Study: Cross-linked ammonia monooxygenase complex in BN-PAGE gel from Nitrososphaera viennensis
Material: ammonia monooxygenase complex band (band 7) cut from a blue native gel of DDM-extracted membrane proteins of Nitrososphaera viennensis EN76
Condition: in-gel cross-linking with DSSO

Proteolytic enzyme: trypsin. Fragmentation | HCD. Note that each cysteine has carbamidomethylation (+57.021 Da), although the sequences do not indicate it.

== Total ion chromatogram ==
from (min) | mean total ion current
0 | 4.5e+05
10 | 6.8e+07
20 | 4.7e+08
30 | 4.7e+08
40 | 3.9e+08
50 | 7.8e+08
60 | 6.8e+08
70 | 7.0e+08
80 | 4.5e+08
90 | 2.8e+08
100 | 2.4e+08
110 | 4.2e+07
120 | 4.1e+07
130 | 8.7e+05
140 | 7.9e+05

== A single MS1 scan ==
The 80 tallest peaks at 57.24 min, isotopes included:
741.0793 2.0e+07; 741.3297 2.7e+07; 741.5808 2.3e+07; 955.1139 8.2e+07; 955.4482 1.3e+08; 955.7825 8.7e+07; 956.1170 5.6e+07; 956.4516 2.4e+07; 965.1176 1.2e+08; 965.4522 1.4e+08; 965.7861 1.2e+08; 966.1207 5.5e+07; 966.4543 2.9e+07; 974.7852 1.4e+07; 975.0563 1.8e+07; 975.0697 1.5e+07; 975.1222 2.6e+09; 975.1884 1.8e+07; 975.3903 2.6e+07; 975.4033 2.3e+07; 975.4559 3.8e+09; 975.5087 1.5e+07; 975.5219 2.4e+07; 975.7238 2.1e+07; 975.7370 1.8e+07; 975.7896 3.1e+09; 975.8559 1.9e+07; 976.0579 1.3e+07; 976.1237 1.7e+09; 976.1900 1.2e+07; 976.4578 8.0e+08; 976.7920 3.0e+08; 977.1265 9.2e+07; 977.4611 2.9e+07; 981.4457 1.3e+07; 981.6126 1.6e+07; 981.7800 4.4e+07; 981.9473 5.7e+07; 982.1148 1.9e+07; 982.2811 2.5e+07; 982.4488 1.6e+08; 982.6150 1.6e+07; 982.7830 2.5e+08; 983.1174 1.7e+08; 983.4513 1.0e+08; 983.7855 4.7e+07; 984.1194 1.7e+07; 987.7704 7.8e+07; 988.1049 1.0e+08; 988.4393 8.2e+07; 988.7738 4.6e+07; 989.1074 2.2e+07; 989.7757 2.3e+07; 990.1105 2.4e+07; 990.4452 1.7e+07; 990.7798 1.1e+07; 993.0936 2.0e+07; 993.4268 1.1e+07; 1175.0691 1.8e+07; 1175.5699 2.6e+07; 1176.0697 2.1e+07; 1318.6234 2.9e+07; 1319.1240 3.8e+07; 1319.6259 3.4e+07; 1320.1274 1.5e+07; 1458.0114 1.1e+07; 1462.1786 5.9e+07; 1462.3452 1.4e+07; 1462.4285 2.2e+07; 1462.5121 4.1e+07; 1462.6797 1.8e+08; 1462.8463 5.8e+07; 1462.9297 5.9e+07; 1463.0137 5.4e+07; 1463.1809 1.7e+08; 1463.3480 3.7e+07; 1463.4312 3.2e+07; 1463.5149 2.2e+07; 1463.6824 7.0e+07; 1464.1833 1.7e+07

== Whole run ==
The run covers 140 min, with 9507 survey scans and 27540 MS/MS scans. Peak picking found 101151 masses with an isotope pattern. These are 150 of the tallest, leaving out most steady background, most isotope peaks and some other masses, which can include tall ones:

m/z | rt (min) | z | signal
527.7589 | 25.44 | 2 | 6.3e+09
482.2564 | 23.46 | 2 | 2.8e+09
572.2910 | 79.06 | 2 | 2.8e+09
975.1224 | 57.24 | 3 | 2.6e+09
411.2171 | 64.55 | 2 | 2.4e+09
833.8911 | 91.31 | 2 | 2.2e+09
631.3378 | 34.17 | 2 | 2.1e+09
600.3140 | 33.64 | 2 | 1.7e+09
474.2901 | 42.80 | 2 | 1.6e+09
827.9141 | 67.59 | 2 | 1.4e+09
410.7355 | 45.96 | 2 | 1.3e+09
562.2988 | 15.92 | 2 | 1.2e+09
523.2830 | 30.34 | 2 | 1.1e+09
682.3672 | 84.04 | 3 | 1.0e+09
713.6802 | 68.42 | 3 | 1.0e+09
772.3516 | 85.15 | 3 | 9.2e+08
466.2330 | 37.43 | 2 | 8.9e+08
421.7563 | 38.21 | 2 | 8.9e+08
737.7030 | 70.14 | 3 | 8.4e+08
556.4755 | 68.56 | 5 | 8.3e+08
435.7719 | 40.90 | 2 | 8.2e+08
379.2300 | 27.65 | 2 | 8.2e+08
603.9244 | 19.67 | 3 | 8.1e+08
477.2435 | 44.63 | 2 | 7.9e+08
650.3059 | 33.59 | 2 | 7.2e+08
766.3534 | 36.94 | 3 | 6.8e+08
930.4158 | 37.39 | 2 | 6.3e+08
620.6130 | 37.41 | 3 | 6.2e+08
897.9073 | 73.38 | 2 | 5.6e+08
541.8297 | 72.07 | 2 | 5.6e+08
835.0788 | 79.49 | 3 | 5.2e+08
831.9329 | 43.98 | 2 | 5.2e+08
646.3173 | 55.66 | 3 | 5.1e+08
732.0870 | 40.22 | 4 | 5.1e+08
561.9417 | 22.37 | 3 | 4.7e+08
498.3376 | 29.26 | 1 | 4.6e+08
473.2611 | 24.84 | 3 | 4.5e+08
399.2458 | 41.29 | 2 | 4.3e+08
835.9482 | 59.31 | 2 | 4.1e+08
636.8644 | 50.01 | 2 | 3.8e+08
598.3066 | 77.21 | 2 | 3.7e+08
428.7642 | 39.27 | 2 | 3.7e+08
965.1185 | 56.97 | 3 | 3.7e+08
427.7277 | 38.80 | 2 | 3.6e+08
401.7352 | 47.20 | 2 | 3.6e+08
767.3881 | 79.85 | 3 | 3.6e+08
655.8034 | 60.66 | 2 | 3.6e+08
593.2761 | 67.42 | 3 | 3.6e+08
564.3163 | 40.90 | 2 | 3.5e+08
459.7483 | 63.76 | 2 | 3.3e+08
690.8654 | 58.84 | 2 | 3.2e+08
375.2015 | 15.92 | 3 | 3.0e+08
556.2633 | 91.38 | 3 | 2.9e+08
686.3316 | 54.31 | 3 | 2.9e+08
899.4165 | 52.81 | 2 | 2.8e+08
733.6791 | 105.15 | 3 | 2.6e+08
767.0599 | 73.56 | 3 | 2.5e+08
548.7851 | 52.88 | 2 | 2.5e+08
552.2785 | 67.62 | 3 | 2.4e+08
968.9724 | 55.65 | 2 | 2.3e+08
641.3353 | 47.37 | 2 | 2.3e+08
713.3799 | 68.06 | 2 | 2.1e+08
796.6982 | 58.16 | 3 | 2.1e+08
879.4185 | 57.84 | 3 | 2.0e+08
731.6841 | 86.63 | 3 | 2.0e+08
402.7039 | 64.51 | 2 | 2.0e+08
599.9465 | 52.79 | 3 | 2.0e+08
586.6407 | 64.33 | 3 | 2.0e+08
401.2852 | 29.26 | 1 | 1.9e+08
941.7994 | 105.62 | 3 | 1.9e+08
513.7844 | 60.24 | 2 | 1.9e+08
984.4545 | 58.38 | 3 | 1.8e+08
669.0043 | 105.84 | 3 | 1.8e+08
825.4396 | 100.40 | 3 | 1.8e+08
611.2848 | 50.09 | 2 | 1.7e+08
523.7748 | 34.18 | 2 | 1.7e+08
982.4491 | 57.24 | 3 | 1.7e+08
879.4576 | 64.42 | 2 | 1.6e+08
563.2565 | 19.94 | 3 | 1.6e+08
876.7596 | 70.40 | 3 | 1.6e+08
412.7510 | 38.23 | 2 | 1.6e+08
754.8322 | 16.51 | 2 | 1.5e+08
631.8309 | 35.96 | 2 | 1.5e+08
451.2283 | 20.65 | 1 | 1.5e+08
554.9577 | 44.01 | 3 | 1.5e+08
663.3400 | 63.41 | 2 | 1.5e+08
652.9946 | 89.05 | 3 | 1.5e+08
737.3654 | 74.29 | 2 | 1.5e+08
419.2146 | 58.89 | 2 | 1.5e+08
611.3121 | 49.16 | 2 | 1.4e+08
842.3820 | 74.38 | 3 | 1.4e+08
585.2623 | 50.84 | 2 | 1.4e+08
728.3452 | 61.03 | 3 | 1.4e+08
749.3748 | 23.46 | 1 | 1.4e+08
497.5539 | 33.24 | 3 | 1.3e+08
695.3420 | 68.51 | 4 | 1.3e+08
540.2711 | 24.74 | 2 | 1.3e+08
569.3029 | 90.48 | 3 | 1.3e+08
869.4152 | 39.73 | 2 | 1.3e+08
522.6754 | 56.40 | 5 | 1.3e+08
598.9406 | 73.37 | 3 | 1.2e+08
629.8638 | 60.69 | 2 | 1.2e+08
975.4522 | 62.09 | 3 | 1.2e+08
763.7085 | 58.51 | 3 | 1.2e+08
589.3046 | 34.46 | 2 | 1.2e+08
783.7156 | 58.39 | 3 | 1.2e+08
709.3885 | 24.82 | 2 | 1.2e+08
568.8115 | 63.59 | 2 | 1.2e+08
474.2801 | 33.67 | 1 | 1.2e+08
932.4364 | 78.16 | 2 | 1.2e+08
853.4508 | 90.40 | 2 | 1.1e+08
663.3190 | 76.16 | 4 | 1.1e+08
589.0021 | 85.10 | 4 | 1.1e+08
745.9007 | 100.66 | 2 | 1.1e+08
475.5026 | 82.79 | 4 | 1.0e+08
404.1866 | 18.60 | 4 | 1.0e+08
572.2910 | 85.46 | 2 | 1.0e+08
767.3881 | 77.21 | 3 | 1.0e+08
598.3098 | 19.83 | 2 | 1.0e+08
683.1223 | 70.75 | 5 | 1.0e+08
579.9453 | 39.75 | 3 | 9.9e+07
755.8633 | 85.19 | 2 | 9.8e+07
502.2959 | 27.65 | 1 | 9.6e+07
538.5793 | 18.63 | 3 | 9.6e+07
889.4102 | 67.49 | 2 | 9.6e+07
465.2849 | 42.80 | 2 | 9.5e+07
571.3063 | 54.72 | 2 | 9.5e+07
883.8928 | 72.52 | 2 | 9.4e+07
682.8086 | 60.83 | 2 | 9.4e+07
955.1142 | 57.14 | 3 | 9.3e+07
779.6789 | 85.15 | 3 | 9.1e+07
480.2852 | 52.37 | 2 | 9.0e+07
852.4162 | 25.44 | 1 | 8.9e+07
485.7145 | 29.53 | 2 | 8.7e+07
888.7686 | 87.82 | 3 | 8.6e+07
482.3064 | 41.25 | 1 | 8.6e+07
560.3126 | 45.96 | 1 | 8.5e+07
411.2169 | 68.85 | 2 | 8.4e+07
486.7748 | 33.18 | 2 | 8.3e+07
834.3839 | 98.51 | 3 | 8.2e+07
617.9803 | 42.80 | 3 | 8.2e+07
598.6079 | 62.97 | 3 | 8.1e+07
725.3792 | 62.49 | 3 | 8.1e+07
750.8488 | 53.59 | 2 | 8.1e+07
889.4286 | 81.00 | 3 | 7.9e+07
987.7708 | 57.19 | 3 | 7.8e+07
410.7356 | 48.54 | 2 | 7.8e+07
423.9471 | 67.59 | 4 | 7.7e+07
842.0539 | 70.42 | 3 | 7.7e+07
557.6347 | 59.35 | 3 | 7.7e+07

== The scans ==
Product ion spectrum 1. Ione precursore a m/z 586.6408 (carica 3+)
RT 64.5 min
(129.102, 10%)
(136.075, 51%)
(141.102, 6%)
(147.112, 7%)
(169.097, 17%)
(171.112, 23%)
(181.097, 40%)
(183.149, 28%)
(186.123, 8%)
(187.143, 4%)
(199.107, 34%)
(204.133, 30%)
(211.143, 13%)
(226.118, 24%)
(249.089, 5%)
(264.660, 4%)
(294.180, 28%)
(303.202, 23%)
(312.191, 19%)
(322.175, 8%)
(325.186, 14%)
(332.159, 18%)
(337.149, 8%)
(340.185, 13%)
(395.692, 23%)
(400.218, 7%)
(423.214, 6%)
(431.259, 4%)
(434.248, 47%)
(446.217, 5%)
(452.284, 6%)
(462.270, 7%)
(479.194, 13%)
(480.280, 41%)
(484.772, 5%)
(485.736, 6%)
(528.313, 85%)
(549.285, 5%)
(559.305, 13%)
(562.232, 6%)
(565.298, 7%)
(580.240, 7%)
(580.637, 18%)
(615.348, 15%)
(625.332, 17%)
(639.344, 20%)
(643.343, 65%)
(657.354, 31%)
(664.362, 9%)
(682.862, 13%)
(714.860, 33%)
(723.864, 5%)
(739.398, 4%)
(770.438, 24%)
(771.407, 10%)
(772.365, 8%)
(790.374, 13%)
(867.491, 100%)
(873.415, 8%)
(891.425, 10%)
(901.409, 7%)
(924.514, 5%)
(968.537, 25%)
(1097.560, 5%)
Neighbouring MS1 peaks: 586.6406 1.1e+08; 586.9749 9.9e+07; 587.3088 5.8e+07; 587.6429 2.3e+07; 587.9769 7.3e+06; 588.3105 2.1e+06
Best candidate: PTLPAYM[Oxidation]TPIEPQVGK
Est. probability: 0.99
Source protein: Ammonia-monooxygenase subunit A (amoA, F4N9Y5)
Peak annotations: y1 147.112; y2 204.133; y3 303.202; y4 431.259; y5 528.313; y5 2+ 264.660; y6 657.354; y7 770.438; y8 867.491; y8 2+ 434.248; y9 968.537; y9 2+ 484.772; y13 2+ 723.864; b2 199.107; b3 312.191; b5 480.280; b6 643.343; b7 790.374; b8 891.425; y1-H2O 129.102; y2-H2O 186.123; y6-H2O 639.344; y10-H2O 1097.560; y10-H2O 2+ 549.285; y13-H2O 2+ 714.860; y14-H2O 2+ 771.407; b2-H2O 181.097; b3-H2O 294.180; b5-H2O 462.270; b6-H2O 625.332; b7-H2O 772.365; b8-H2O 873.415; a2 171.112; a5 452.284; a6 615.348; precursor-H2O 3+ 580.637; PA-CO internal 141.102; PA internal 169.097; LP-CO internal 183.149; LP internal 211.143; PQ internal 226.118; M[Oxidation]T internal 249.089; PIE-H2O internal 322.175; PQV internal 325.186; PAY internal 332.159; PIE internal 340.185; PAYM[Oxidation] internal 479.194; PIEPQ internal 565.298; PAYM[Oxidation]T internal 580.240; PIEPQV internal 664.362; imm. Y 136.075

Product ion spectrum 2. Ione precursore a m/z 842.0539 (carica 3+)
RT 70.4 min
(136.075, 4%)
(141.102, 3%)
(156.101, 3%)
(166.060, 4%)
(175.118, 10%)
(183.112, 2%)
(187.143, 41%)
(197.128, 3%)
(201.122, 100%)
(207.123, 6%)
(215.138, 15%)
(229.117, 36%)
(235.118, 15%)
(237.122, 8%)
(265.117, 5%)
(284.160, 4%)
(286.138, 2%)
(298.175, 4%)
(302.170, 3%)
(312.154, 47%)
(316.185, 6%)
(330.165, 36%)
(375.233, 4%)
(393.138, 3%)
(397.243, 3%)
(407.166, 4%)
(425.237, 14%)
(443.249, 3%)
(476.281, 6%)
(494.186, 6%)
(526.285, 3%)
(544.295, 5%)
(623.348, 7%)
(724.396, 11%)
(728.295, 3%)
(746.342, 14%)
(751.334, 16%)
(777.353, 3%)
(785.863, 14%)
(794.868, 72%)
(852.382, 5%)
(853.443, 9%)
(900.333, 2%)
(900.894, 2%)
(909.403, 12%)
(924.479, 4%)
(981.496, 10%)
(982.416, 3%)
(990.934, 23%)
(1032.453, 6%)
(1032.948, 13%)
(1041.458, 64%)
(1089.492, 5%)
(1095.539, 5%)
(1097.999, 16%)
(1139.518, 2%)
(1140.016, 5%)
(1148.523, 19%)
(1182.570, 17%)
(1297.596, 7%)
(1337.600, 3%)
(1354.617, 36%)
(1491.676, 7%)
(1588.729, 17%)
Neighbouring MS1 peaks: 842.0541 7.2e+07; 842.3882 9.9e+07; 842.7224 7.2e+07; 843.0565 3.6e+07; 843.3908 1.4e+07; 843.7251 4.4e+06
Best candidate: DITITYNDPHGDSNGAETFTSIR
Est. probability: 0.99
Source protein: Uncharacterized protein (NVIE_016740, A0A060HS03)
Peak annotations: y1 175.118; y3 375.233; y4 476.281; y5 623.348; y6 724.396; y7 853.443; y8 924.479; y9 981.496; y10 1095.539; y11 1182.570; y12 1297.596; y13 1354.617; y14 1491.676; y14 2+ 746.342; y15 1588.729; y15 2+ 794.868; y16 2+ 852.382; y17 2+ 909.403; y18 2+ 990.934; y19 2+ 1041.458; y20 2+ 1097.999; y21 2+ 1148.523; b2 229.117; b3 330.165; b4 443.249; b5 544.295; y13-NH3 1337.600; y15-H2O 2+ 785.863; y18-NH3 2+ 982.416; y19-H2O 2+ 1032.453; y19-NH3 2+ 1032.948; y20-NH3 2+ 1089.492; y21-H2O 2+ 1139.518; y21-NH3 2+ 1140.016; b3-H2O 312.154; b4-H2O 425.237; b5-H2O 526.285; a2 201.122; a3 302.170; IT-CO internal 187.143; IT-H2O internal 197.128; PH-CO internal 207.123; IT internal 215.138; PH internal 235.118; TY-CO internal 237.122; TY internal 265.117; TIT-H2O internal 298.175; TIT internal 316.185; YND internal 393.138; DPHG internal 407.166; TYND internal 494.186; imm. Y 136.075

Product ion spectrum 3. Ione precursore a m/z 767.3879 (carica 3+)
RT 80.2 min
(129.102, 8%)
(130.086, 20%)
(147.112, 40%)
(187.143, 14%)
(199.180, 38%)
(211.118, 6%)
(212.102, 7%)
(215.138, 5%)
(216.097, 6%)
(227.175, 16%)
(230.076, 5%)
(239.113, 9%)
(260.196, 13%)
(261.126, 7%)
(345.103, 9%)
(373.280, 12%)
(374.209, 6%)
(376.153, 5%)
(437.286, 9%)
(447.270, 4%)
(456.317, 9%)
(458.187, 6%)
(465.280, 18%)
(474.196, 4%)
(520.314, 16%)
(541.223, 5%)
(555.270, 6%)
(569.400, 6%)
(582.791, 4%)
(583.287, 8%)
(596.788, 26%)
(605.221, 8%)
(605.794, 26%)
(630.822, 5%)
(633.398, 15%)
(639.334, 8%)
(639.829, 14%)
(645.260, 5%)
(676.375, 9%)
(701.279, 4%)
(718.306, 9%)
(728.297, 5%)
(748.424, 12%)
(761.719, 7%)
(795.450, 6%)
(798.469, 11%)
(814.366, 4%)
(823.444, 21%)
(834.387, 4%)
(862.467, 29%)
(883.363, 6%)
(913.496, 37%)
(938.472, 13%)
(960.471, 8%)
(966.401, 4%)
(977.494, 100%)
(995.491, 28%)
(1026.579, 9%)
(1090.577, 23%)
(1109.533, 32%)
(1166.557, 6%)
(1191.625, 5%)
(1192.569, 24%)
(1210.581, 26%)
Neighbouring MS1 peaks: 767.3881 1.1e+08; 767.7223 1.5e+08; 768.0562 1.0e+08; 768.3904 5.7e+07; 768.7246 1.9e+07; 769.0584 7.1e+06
Best candidate: IITHPNFN[Deamidated]GNTLDNDIM[Oxidation]LIK
Est. probability: 0.99
Source protein: Trypsin (P00761, Sus scrofa), a common contaminant
Peak annotations: y1 147.112; y2 260.196; y3 373.280; y3 2+ 187.143; y4 520.314; y5 633.398; y6 748.424; y7 862.467; y8 977.494; y9 1090.577; y10 1191.625; b2 227.175; b4 465.280; b6 676.375; b7 823.444; b8 938.472; b9 995.491; b10 1109.533; b10 2+ 555.270; b11 1210.581; b11 2+ 605.794; b15 2+ 834.387; y1-H2O 129.102; y1-NH3 130.086; y4-CH4SO 456.317; y5-CH4SO 569.400; y7-CH4SO 798.469; y8-CH4SO 913.496; y8-NH3 960.471; y9-CH4SO 1026.579; b4-H2O 447.270; b11-H2O 1192.569; b11-H2O 2+ 596.788; a2 199.180; a4 437.286; a7 795.450; precursor-NH3 3+ 761.719; TH-CO internal 211.118; PN internal 212.102; IT internal 215.138; NT internal 216.097; DN internal 230.076; TH internal 239.113; IM[Oxidation] internal 261.126; DND internal 345.103; IM[Oxidation]L internal 374.209; DIM[Oxidation] internal 376.153; LDND internal 458.187; PNFN[Deamidated] internal 474.196; PNFN[Deamidated]GN internal 645.260

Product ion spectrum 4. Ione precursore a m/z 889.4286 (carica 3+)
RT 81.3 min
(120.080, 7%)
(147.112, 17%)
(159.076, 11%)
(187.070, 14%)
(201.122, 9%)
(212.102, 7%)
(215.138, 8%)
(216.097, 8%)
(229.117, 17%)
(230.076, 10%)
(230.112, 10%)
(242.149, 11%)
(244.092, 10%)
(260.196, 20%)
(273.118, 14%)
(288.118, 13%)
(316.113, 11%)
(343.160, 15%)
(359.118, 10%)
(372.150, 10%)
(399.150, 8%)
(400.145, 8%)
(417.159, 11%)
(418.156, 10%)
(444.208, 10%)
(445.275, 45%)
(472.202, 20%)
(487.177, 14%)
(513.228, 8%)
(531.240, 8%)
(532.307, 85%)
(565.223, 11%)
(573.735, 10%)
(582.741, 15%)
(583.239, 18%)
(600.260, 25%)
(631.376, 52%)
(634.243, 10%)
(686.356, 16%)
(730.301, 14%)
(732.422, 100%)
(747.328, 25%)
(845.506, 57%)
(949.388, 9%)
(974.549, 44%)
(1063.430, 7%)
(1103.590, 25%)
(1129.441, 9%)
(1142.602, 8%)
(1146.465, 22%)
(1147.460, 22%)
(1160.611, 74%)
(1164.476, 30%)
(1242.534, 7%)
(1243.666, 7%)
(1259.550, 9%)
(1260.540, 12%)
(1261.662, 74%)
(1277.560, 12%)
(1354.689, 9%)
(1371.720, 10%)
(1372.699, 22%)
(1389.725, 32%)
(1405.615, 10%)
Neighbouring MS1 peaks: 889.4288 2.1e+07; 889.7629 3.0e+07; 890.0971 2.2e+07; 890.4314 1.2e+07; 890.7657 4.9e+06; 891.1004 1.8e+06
Best candidate: IDNEQFSDNTLQTGEELTVSGQLK
Est. probability: 0.99
Source protein: Ammonia monooxygenase subunit B (amoB, A0A060HVN7)
Peak annotations: y1 147.112; y2 260.196; y4 445.275; y5 532.307; y6 631.376; y7 732.422; y8 845.506; y9 974.549; y10 1103.590; y11 1160.611; y12 1261.662; y13 1389.725; b2 229.117; b3 343.160; b4 472.202; b5 600.260; b6 747.328; b8 949.388; b9 1063.430; b10 1164.476; b11 1277.560; b12 1405.615; y11-H2O 1142.602; y13-NH3 1372.699; y13-H2O 2+ 686.356; b5-NH3 583.239; b6-NH3 730.301; b10-H2O 1146.465; b11-H2O 1259.550; b11-NH3 1260.540; a2 201.122; a4 444.208; TG internal 159.076; GE internal 187.070; QT-H2O internal 212.102; TL internal 215.138; NT internal 216.097; DN internal 230.076; QT internal 230.112; LQ internal 242.149; NE internal 244.092; SGQ internal 273.118; TGE internal 288.118; GEE internal 316.113; DNE internal 359.118; NEQ internal 372.150; TGEE internal 417.159; SDNT internal 418.156; DNEQ internal 487.177; imm. F 120.080; b10-H2O 13C 1147.460

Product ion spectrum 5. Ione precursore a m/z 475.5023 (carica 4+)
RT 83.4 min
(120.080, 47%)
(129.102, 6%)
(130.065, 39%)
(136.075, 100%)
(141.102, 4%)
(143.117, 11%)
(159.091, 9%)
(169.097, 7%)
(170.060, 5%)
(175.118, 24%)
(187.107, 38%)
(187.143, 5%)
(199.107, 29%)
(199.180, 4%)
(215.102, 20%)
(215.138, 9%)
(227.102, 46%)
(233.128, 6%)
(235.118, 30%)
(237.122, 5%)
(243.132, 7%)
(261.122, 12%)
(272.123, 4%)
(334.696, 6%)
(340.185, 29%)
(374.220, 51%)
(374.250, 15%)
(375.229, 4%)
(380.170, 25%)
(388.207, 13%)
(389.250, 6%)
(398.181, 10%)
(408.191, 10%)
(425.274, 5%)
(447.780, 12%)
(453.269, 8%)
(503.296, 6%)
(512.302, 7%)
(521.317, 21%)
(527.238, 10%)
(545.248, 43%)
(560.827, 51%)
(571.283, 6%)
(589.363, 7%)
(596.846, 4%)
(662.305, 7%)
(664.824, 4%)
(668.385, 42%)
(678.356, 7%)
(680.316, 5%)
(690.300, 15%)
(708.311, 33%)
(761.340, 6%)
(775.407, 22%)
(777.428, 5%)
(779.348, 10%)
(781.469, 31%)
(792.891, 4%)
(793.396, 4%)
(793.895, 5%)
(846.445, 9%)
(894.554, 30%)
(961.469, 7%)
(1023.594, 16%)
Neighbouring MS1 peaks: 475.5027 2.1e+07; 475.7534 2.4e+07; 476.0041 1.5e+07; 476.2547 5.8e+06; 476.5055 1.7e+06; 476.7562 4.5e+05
Best candidate: HPYFYAPELLFFAKR
Est. probability: 0.99
Source protein: Albumin (ALB, P02768, Homo sapiens), a common contaminant
Peak annotations: y1 175.118; y3 374.250; y4 521.317; y5 668.385; y5 2+ 334.696; y6 781.469; y7 894.554; y7 2+ 447.780; y8 1023.594; y8 2+ 512.302; y9 2+ 560.827; y9 3+ 374.220; b2 235.118; b3 398.181; b4 545.248; b5 708.311; b6 779.348; y8-H2O 2+ 503.296; b3-H2O 380.170; b4-H2O 527.238; b5-H2O 690.300; b6-H2O 761.340; a5 680.316; AP-CO internal 141.102; AP internal 169.097; PE-CO internal 199.107; EL-CO internal 215.138; PE internal 227.102; PY-CO internal 233.128; EL internal 243.132; PY internal 261.122; PEL internal 340.185; PYF internal 408.191; PELL internal 453.269; imm. F 120.080; imm. Y 136.075

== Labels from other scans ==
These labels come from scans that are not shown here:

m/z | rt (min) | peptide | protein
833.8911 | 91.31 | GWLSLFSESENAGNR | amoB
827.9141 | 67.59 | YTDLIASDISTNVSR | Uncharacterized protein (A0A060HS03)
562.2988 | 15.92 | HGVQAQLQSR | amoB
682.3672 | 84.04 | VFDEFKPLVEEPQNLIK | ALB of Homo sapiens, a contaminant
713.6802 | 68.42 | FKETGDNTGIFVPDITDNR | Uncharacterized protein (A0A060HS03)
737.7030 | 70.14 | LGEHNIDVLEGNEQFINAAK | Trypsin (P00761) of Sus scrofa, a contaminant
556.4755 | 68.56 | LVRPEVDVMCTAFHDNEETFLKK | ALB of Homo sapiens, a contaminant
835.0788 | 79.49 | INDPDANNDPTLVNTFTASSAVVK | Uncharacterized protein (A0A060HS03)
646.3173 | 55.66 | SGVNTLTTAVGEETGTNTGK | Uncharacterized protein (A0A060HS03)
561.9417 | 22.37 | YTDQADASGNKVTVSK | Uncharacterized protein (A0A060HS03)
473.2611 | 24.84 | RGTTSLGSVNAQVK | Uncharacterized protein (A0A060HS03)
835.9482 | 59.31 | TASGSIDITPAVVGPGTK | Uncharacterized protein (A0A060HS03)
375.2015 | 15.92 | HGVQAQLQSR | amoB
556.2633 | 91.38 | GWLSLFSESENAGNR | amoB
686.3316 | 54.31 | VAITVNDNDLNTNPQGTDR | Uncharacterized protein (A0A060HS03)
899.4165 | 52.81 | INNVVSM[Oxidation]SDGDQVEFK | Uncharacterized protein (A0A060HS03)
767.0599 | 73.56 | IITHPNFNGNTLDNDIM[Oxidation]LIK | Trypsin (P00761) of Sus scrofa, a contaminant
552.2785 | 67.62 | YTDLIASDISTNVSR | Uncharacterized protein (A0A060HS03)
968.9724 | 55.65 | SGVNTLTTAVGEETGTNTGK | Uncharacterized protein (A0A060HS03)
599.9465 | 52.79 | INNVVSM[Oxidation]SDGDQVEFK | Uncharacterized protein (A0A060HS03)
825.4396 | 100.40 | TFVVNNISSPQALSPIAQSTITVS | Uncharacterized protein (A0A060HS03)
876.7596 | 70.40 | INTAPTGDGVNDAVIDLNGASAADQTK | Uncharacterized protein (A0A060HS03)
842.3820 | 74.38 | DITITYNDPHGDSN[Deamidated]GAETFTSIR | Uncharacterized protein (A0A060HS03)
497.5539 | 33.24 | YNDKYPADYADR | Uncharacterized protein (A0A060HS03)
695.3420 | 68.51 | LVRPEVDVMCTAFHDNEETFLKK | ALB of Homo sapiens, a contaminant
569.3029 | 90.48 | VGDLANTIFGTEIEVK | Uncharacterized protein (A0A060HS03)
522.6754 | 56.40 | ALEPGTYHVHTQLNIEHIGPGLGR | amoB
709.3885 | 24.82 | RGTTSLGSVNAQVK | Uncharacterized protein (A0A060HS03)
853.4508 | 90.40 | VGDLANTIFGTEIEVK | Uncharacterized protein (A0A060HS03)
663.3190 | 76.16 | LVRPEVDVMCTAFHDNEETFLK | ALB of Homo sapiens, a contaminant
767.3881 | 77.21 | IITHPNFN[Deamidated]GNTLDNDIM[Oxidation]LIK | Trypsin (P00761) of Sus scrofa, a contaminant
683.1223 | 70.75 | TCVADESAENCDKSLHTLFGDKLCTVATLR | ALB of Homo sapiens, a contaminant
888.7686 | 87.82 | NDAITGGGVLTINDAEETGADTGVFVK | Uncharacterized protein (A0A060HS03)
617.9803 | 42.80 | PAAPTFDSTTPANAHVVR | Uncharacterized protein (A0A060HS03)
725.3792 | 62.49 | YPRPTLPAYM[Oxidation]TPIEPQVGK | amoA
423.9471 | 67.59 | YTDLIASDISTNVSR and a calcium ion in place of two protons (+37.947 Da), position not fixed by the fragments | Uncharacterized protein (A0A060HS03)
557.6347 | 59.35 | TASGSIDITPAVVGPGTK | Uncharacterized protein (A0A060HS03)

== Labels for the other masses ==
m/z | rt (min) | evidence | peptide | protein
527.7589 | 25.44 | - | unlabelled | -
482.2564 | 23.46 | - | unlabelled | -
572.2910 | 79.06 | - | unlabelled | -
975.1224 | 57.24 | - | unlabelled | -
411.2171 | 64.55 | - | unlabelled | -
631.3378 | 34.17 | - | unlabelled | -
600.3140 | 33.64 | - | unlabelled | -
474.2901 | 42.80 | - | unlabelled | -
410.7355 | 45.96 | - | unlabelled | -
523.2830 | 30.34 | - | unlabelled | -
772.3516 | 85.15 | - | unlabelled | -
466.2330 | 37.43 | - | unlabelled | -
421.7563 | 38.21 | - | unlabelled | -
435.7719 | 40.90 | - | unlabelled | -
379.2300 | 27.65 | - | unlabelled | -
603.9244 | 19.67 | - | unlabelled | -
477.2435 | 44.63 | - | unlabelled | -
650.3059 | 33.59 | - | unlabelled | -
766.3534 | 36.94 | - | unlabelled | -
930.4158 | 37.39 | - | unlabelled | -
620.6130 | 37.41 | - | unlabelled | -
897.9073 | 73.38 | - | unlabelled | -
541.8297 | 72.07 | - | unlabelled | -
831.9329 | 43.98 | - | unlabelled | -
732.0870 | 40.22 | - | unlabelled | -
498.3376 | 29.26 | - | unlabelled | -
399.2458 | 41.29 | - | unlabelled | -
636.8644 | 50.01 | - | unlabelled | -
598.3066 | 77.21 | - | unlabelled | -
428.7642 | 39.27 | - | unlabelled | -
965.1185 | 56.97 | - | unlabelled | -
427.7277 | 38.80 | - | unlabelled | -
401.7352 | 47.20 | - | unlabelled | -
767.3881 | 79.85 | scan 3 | IITHPNFN[Deamidated]GNTLDNDIM[Oxidation]LIK | Trypsin (P00761) of Sus scrofa, a contaminant
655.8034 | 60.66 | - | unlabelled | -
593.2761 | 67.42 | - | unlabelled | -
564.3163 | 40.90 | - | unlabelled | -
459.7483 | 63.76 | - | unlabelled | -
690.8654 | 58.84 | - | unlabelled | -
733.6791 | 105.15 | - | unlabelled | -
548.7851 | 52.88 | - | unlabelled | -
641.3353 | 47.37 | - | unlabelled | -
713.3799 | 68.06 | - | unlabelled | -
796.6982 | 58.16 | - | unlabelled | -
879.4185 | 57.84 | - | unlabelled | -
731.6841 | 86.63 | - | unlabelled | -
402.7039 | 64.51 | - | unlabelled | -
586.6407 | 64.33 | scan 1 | PTLPAYM[Oxidation]TPIEPQVGK | amoA
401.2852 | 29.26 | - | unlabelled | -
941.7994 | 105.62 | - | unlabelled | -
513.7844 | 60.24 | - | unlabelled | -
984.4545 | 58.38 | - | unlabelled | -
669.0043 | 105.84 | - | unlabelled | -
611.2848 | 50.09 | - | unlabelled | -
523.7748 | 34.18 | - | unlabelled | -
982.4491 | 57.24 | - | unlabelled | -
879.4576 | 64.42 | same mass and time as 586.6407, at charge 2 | PTLPAYM[Oxidation]TPIEPQVGK | amoA
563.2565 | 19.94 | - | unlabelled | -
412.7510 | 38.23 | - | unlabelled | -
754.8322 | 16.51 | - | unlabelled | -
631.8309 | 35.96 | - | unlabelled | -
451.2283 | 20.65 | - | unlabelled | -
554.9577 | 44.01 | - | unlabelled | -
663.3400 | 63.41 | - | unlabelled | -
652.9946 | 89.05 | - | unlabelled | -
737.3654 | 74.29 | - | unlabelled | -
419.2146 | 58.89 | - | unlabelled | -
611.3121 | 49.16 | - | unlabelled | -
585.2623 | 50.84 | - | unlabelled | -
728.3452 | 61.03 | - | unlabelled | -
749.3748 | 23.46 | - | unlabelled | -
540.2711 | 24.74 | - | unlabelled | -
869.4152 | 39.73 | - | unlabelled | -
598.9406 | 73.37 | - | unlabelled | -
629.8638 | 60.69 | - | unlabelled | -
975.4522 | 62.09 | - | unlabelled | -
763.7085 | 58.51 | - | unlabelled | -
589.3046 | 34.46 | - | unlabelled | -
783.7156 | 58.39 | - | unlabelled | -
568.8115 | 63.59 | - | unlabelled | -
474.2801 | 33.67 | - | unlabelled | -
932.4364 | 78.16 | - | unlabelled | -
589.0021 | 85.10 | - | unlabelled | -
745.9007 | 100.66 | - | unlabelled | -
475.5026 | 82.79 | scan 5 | HPYFYAPELLFFAKR | ALB of Homo sapiens, a contaminant
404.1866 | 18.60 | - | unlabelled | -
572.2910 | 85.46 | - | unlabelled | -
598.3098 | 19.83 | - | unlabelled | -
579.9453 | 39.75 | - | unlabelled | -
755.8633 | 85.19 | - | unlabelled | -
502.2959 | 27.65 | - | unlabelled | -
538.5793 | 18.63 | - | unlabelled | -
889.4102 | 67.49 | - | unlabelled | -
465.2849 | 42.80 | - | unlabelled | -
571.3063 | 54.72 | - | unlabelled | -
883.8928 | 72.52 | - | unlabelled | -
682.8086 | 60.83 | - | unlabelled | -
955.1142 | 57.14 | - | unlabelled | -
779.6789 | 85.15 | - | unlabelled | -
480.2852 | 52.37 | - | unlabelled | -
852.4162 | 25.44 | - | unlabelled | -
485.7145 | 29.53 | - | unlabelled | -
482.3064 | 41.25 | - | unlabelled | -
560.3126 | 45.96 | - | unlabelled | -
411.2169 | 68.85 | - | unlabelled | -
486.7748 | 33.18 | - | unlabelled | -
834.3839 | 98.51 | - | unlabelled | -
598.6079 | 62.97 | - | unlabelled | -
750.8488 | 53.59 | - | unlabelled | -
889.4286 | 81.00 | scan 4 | IDNEQFSDNTLQTGEELTVSGQLK | amoB
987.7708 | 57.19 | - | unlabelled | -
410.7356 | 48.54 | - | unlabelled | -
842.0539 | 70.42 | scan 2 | DITITYNDPHGDSNGAETFTSIR | Uncharacterized protein (A0A060HS03)

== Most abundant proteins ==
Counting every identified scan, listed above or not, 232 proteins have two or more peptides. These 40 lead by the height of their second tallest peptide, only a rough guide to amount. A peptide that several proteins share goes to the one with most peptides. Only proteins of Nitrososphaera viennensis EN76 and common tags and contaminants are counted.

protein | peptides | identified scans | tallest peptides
Albumin (ALB, P02768, Homo sapiens), a common contaminant | 55 | 1355 | 1.2e+09 1.0e+09 1.1e+08
Uncharacterized protein (NVIE_016740, A0A060HS03) | 161 | 2006 | 1.0e+09 5.2e+08 5.1e+08
Trypsin (P00761, Sus scrofa), a common contaminant | 9 | 218 | 9.9e+08 3.6e+08 4.3e+06
Ammonia monooxygenase subunit B (amoB, A0A060HVN7) | 35 | 511 | 3.0e+08 2.9e+08 1.3e+08
Ammonia-monooxygenase subunit A (amoA, F4N9Y5) | 16 | 123 | 2.0e+08 8.1e+07 3.4e+07
Ammonium transporter (amt1, A0A060HFT5) | 5 | 36 | 6.3e+07 4.0e+07 3.8e+06
PEFG-CTERM sorting domain-containing protein (NVIE_013530, A0A060HPV9) | 11 | 110 | 4.1e+07 1.8e+07 1.5e+07
histidine kinase (NVIE_001040, A0A060HFY7) | 8 | 26 | 2.1e+07 1.5e+07 6.1e+06
Uncharacterized protein (NVIE_028080, A0A060HKP0) | 15 | 48 | 1.6e+07 1.3e+07 8.4e+06
Putative heme-copper oxidase subunit II (coxB, A0A060HPG5) | 13 | 41 | 1.4e+07 9.3e+06 6.7e+06
Keratin, type I cytoskeletal 10 (KRT10, P13645, Homo sapiens), a common contaminant | 15 | 28 | 8.4e+06 7.1e+06 4.2e+06
Peptidase (NVIE_000010, A0A060HLW8) | 14 | 36 | 7.1e+06 7.0e+06 3.6e+06
Putative 2-alkenal reductase (NVIE_011300, A0A060HP70) | 15 | 50 | 4.5e+07 6.6e+06 4.8e+06
Ammonia monooxygenase, subunit C (amoC6, A0A060HNS7) | 19 | 59 | 6.6e+06 6.4e+06 6.3e+06
NADH-quinone oxidoreductase subunit D (nuoD, A0A060HPD0) | 13 | 37 | 2.2e+07 6.2e+06 6.1e+06
Putative anaerobic ribonucleoside-triphosphate reductase (NVIE_020280, A0A060HM85) | 17 | 43 | 1.7e+07 5.9e+06 4.6e+06
Putative ammonia monooxygenase-associated protein (amoX, A0A060HKG4) | 8 | 52 | 5.3e+07 5.5e+06 8.9e+05
Multifunctional fusion protein (rpoA, A0A060HJ87) | 25 | 55 | 5.1e+06 4.7e+06 3.6e+06
Uncharacterized protein (NVIE_001500, A0A060HFG1) | 8 | 23 | 1.1e+07 4.4e+06 3.2e+06
NADH-quinone oxidoreductase subunit C (nuoC, A0A060HQG4) | 4 | 20 | 1.3e+07 4.4e+06 1.1e+06
Chaperone protein DnaK (dnaK, A0A060HMF2) | 12 | 18 | 6.5e+06 4.3e+06 1.9e+06
A-type ATP synthase subunit I (atpI, A0A060HN12) | 15 | 34 | 4.9e+06 3.8e+06 2.9e+06
dolichyl-phosphooligosaccharide-protein glycotransferase (NVIE_025270, A0A060HUN4) | 18 | 37 | 9.4e+06 3.7e+06 2.6e+06
AAA family ATPase, CDC48 subfamily protein (cdc48-6, A0A060HU21) | 18 | 31 | 5.6e+06 3.7e+06 3.3e+06
Uncharacterized protein (NVIE_004540, A0A060HGB8) | 5 | 26 | 2.4e+07 3.7e+06 5.2e+05
Uncharacterized protein (NVIE_027290, A0A060HPE4) | 13 | 33 | 6.2e+06 3.4e+06 3.1e+06
Late embryogenesis abundant protein LEA-2 subgroup domain-containing protein (NVIE_013120, A0A060HQV1) | 5 | 13 | 9.3e+06 3.4e+06 5.6e+05
CARDB domain-containing protein (NVIE_028570, A0A060HUM0) | 6 | 10 | 4.2e+06 3.3e+06 5.0e+05
Uncharacterized protein (NVIE_000970, A0A060HF89) | 4 | 60 | 5.0e+06 3.1e+06 6.0e+05
Uncharacterized protein (NVIE_027260, A0A060HVD8) | 3 | 20 | 4.3e+07 3.1e+06 3.3e+04
Protein translocase subunit SecY (secY, A0A060HJD1) | 4 | 10 | 3.4e+06 3.1e+06 8.1e+05
DUF432 domain-containing protein (NVIE_000120, A0A060HBN5) | 7 | 19 | 4.5e+06 3.0e+06 2.7e+06
Stomatin-like protein (NVIE_014050, A0A060HG84) | 5 | 19 | 1.0e+07 3.0e+06 1.3e+06
Uncharacterized protein (NVIE_013950, A0A060HK17) | 10 | 28 | 2.7e+07 2.9e+06 1.6e+06
40-residue YVTN family beta-propeller repeat protein (NVIE_012200, A0A060HIV7) | 5 | 7 | 5.1e+06 2.9e+06 2.8e+06
DNA-directed RNA polymerase subunit beta (rpoB, A0A060HG39) | 11 | 16 | 9.0e+06 2.8e+06 7.1e+05
Uncharacterized protein (NVIE_004910, A0A060HM83) | 3 | 4 | 2.8e+06 2.7e+06 1.0e+06
Beta propeller domain containing protein (NVIE_002220, A0A060HML7) | 8 | 12 | 2.7e+06 2.6e+06 2.3e+06
A-type ATP synthase subunit A (atpA, A0A060HN08) | 10 | 17 | 4.1e+06 2.5e+06 1.7e+06
LemA family protein (NVIE_017520, A0A060HLB9) | 5 | 7 | 3.2e+06 2.5e+06 5.4e+05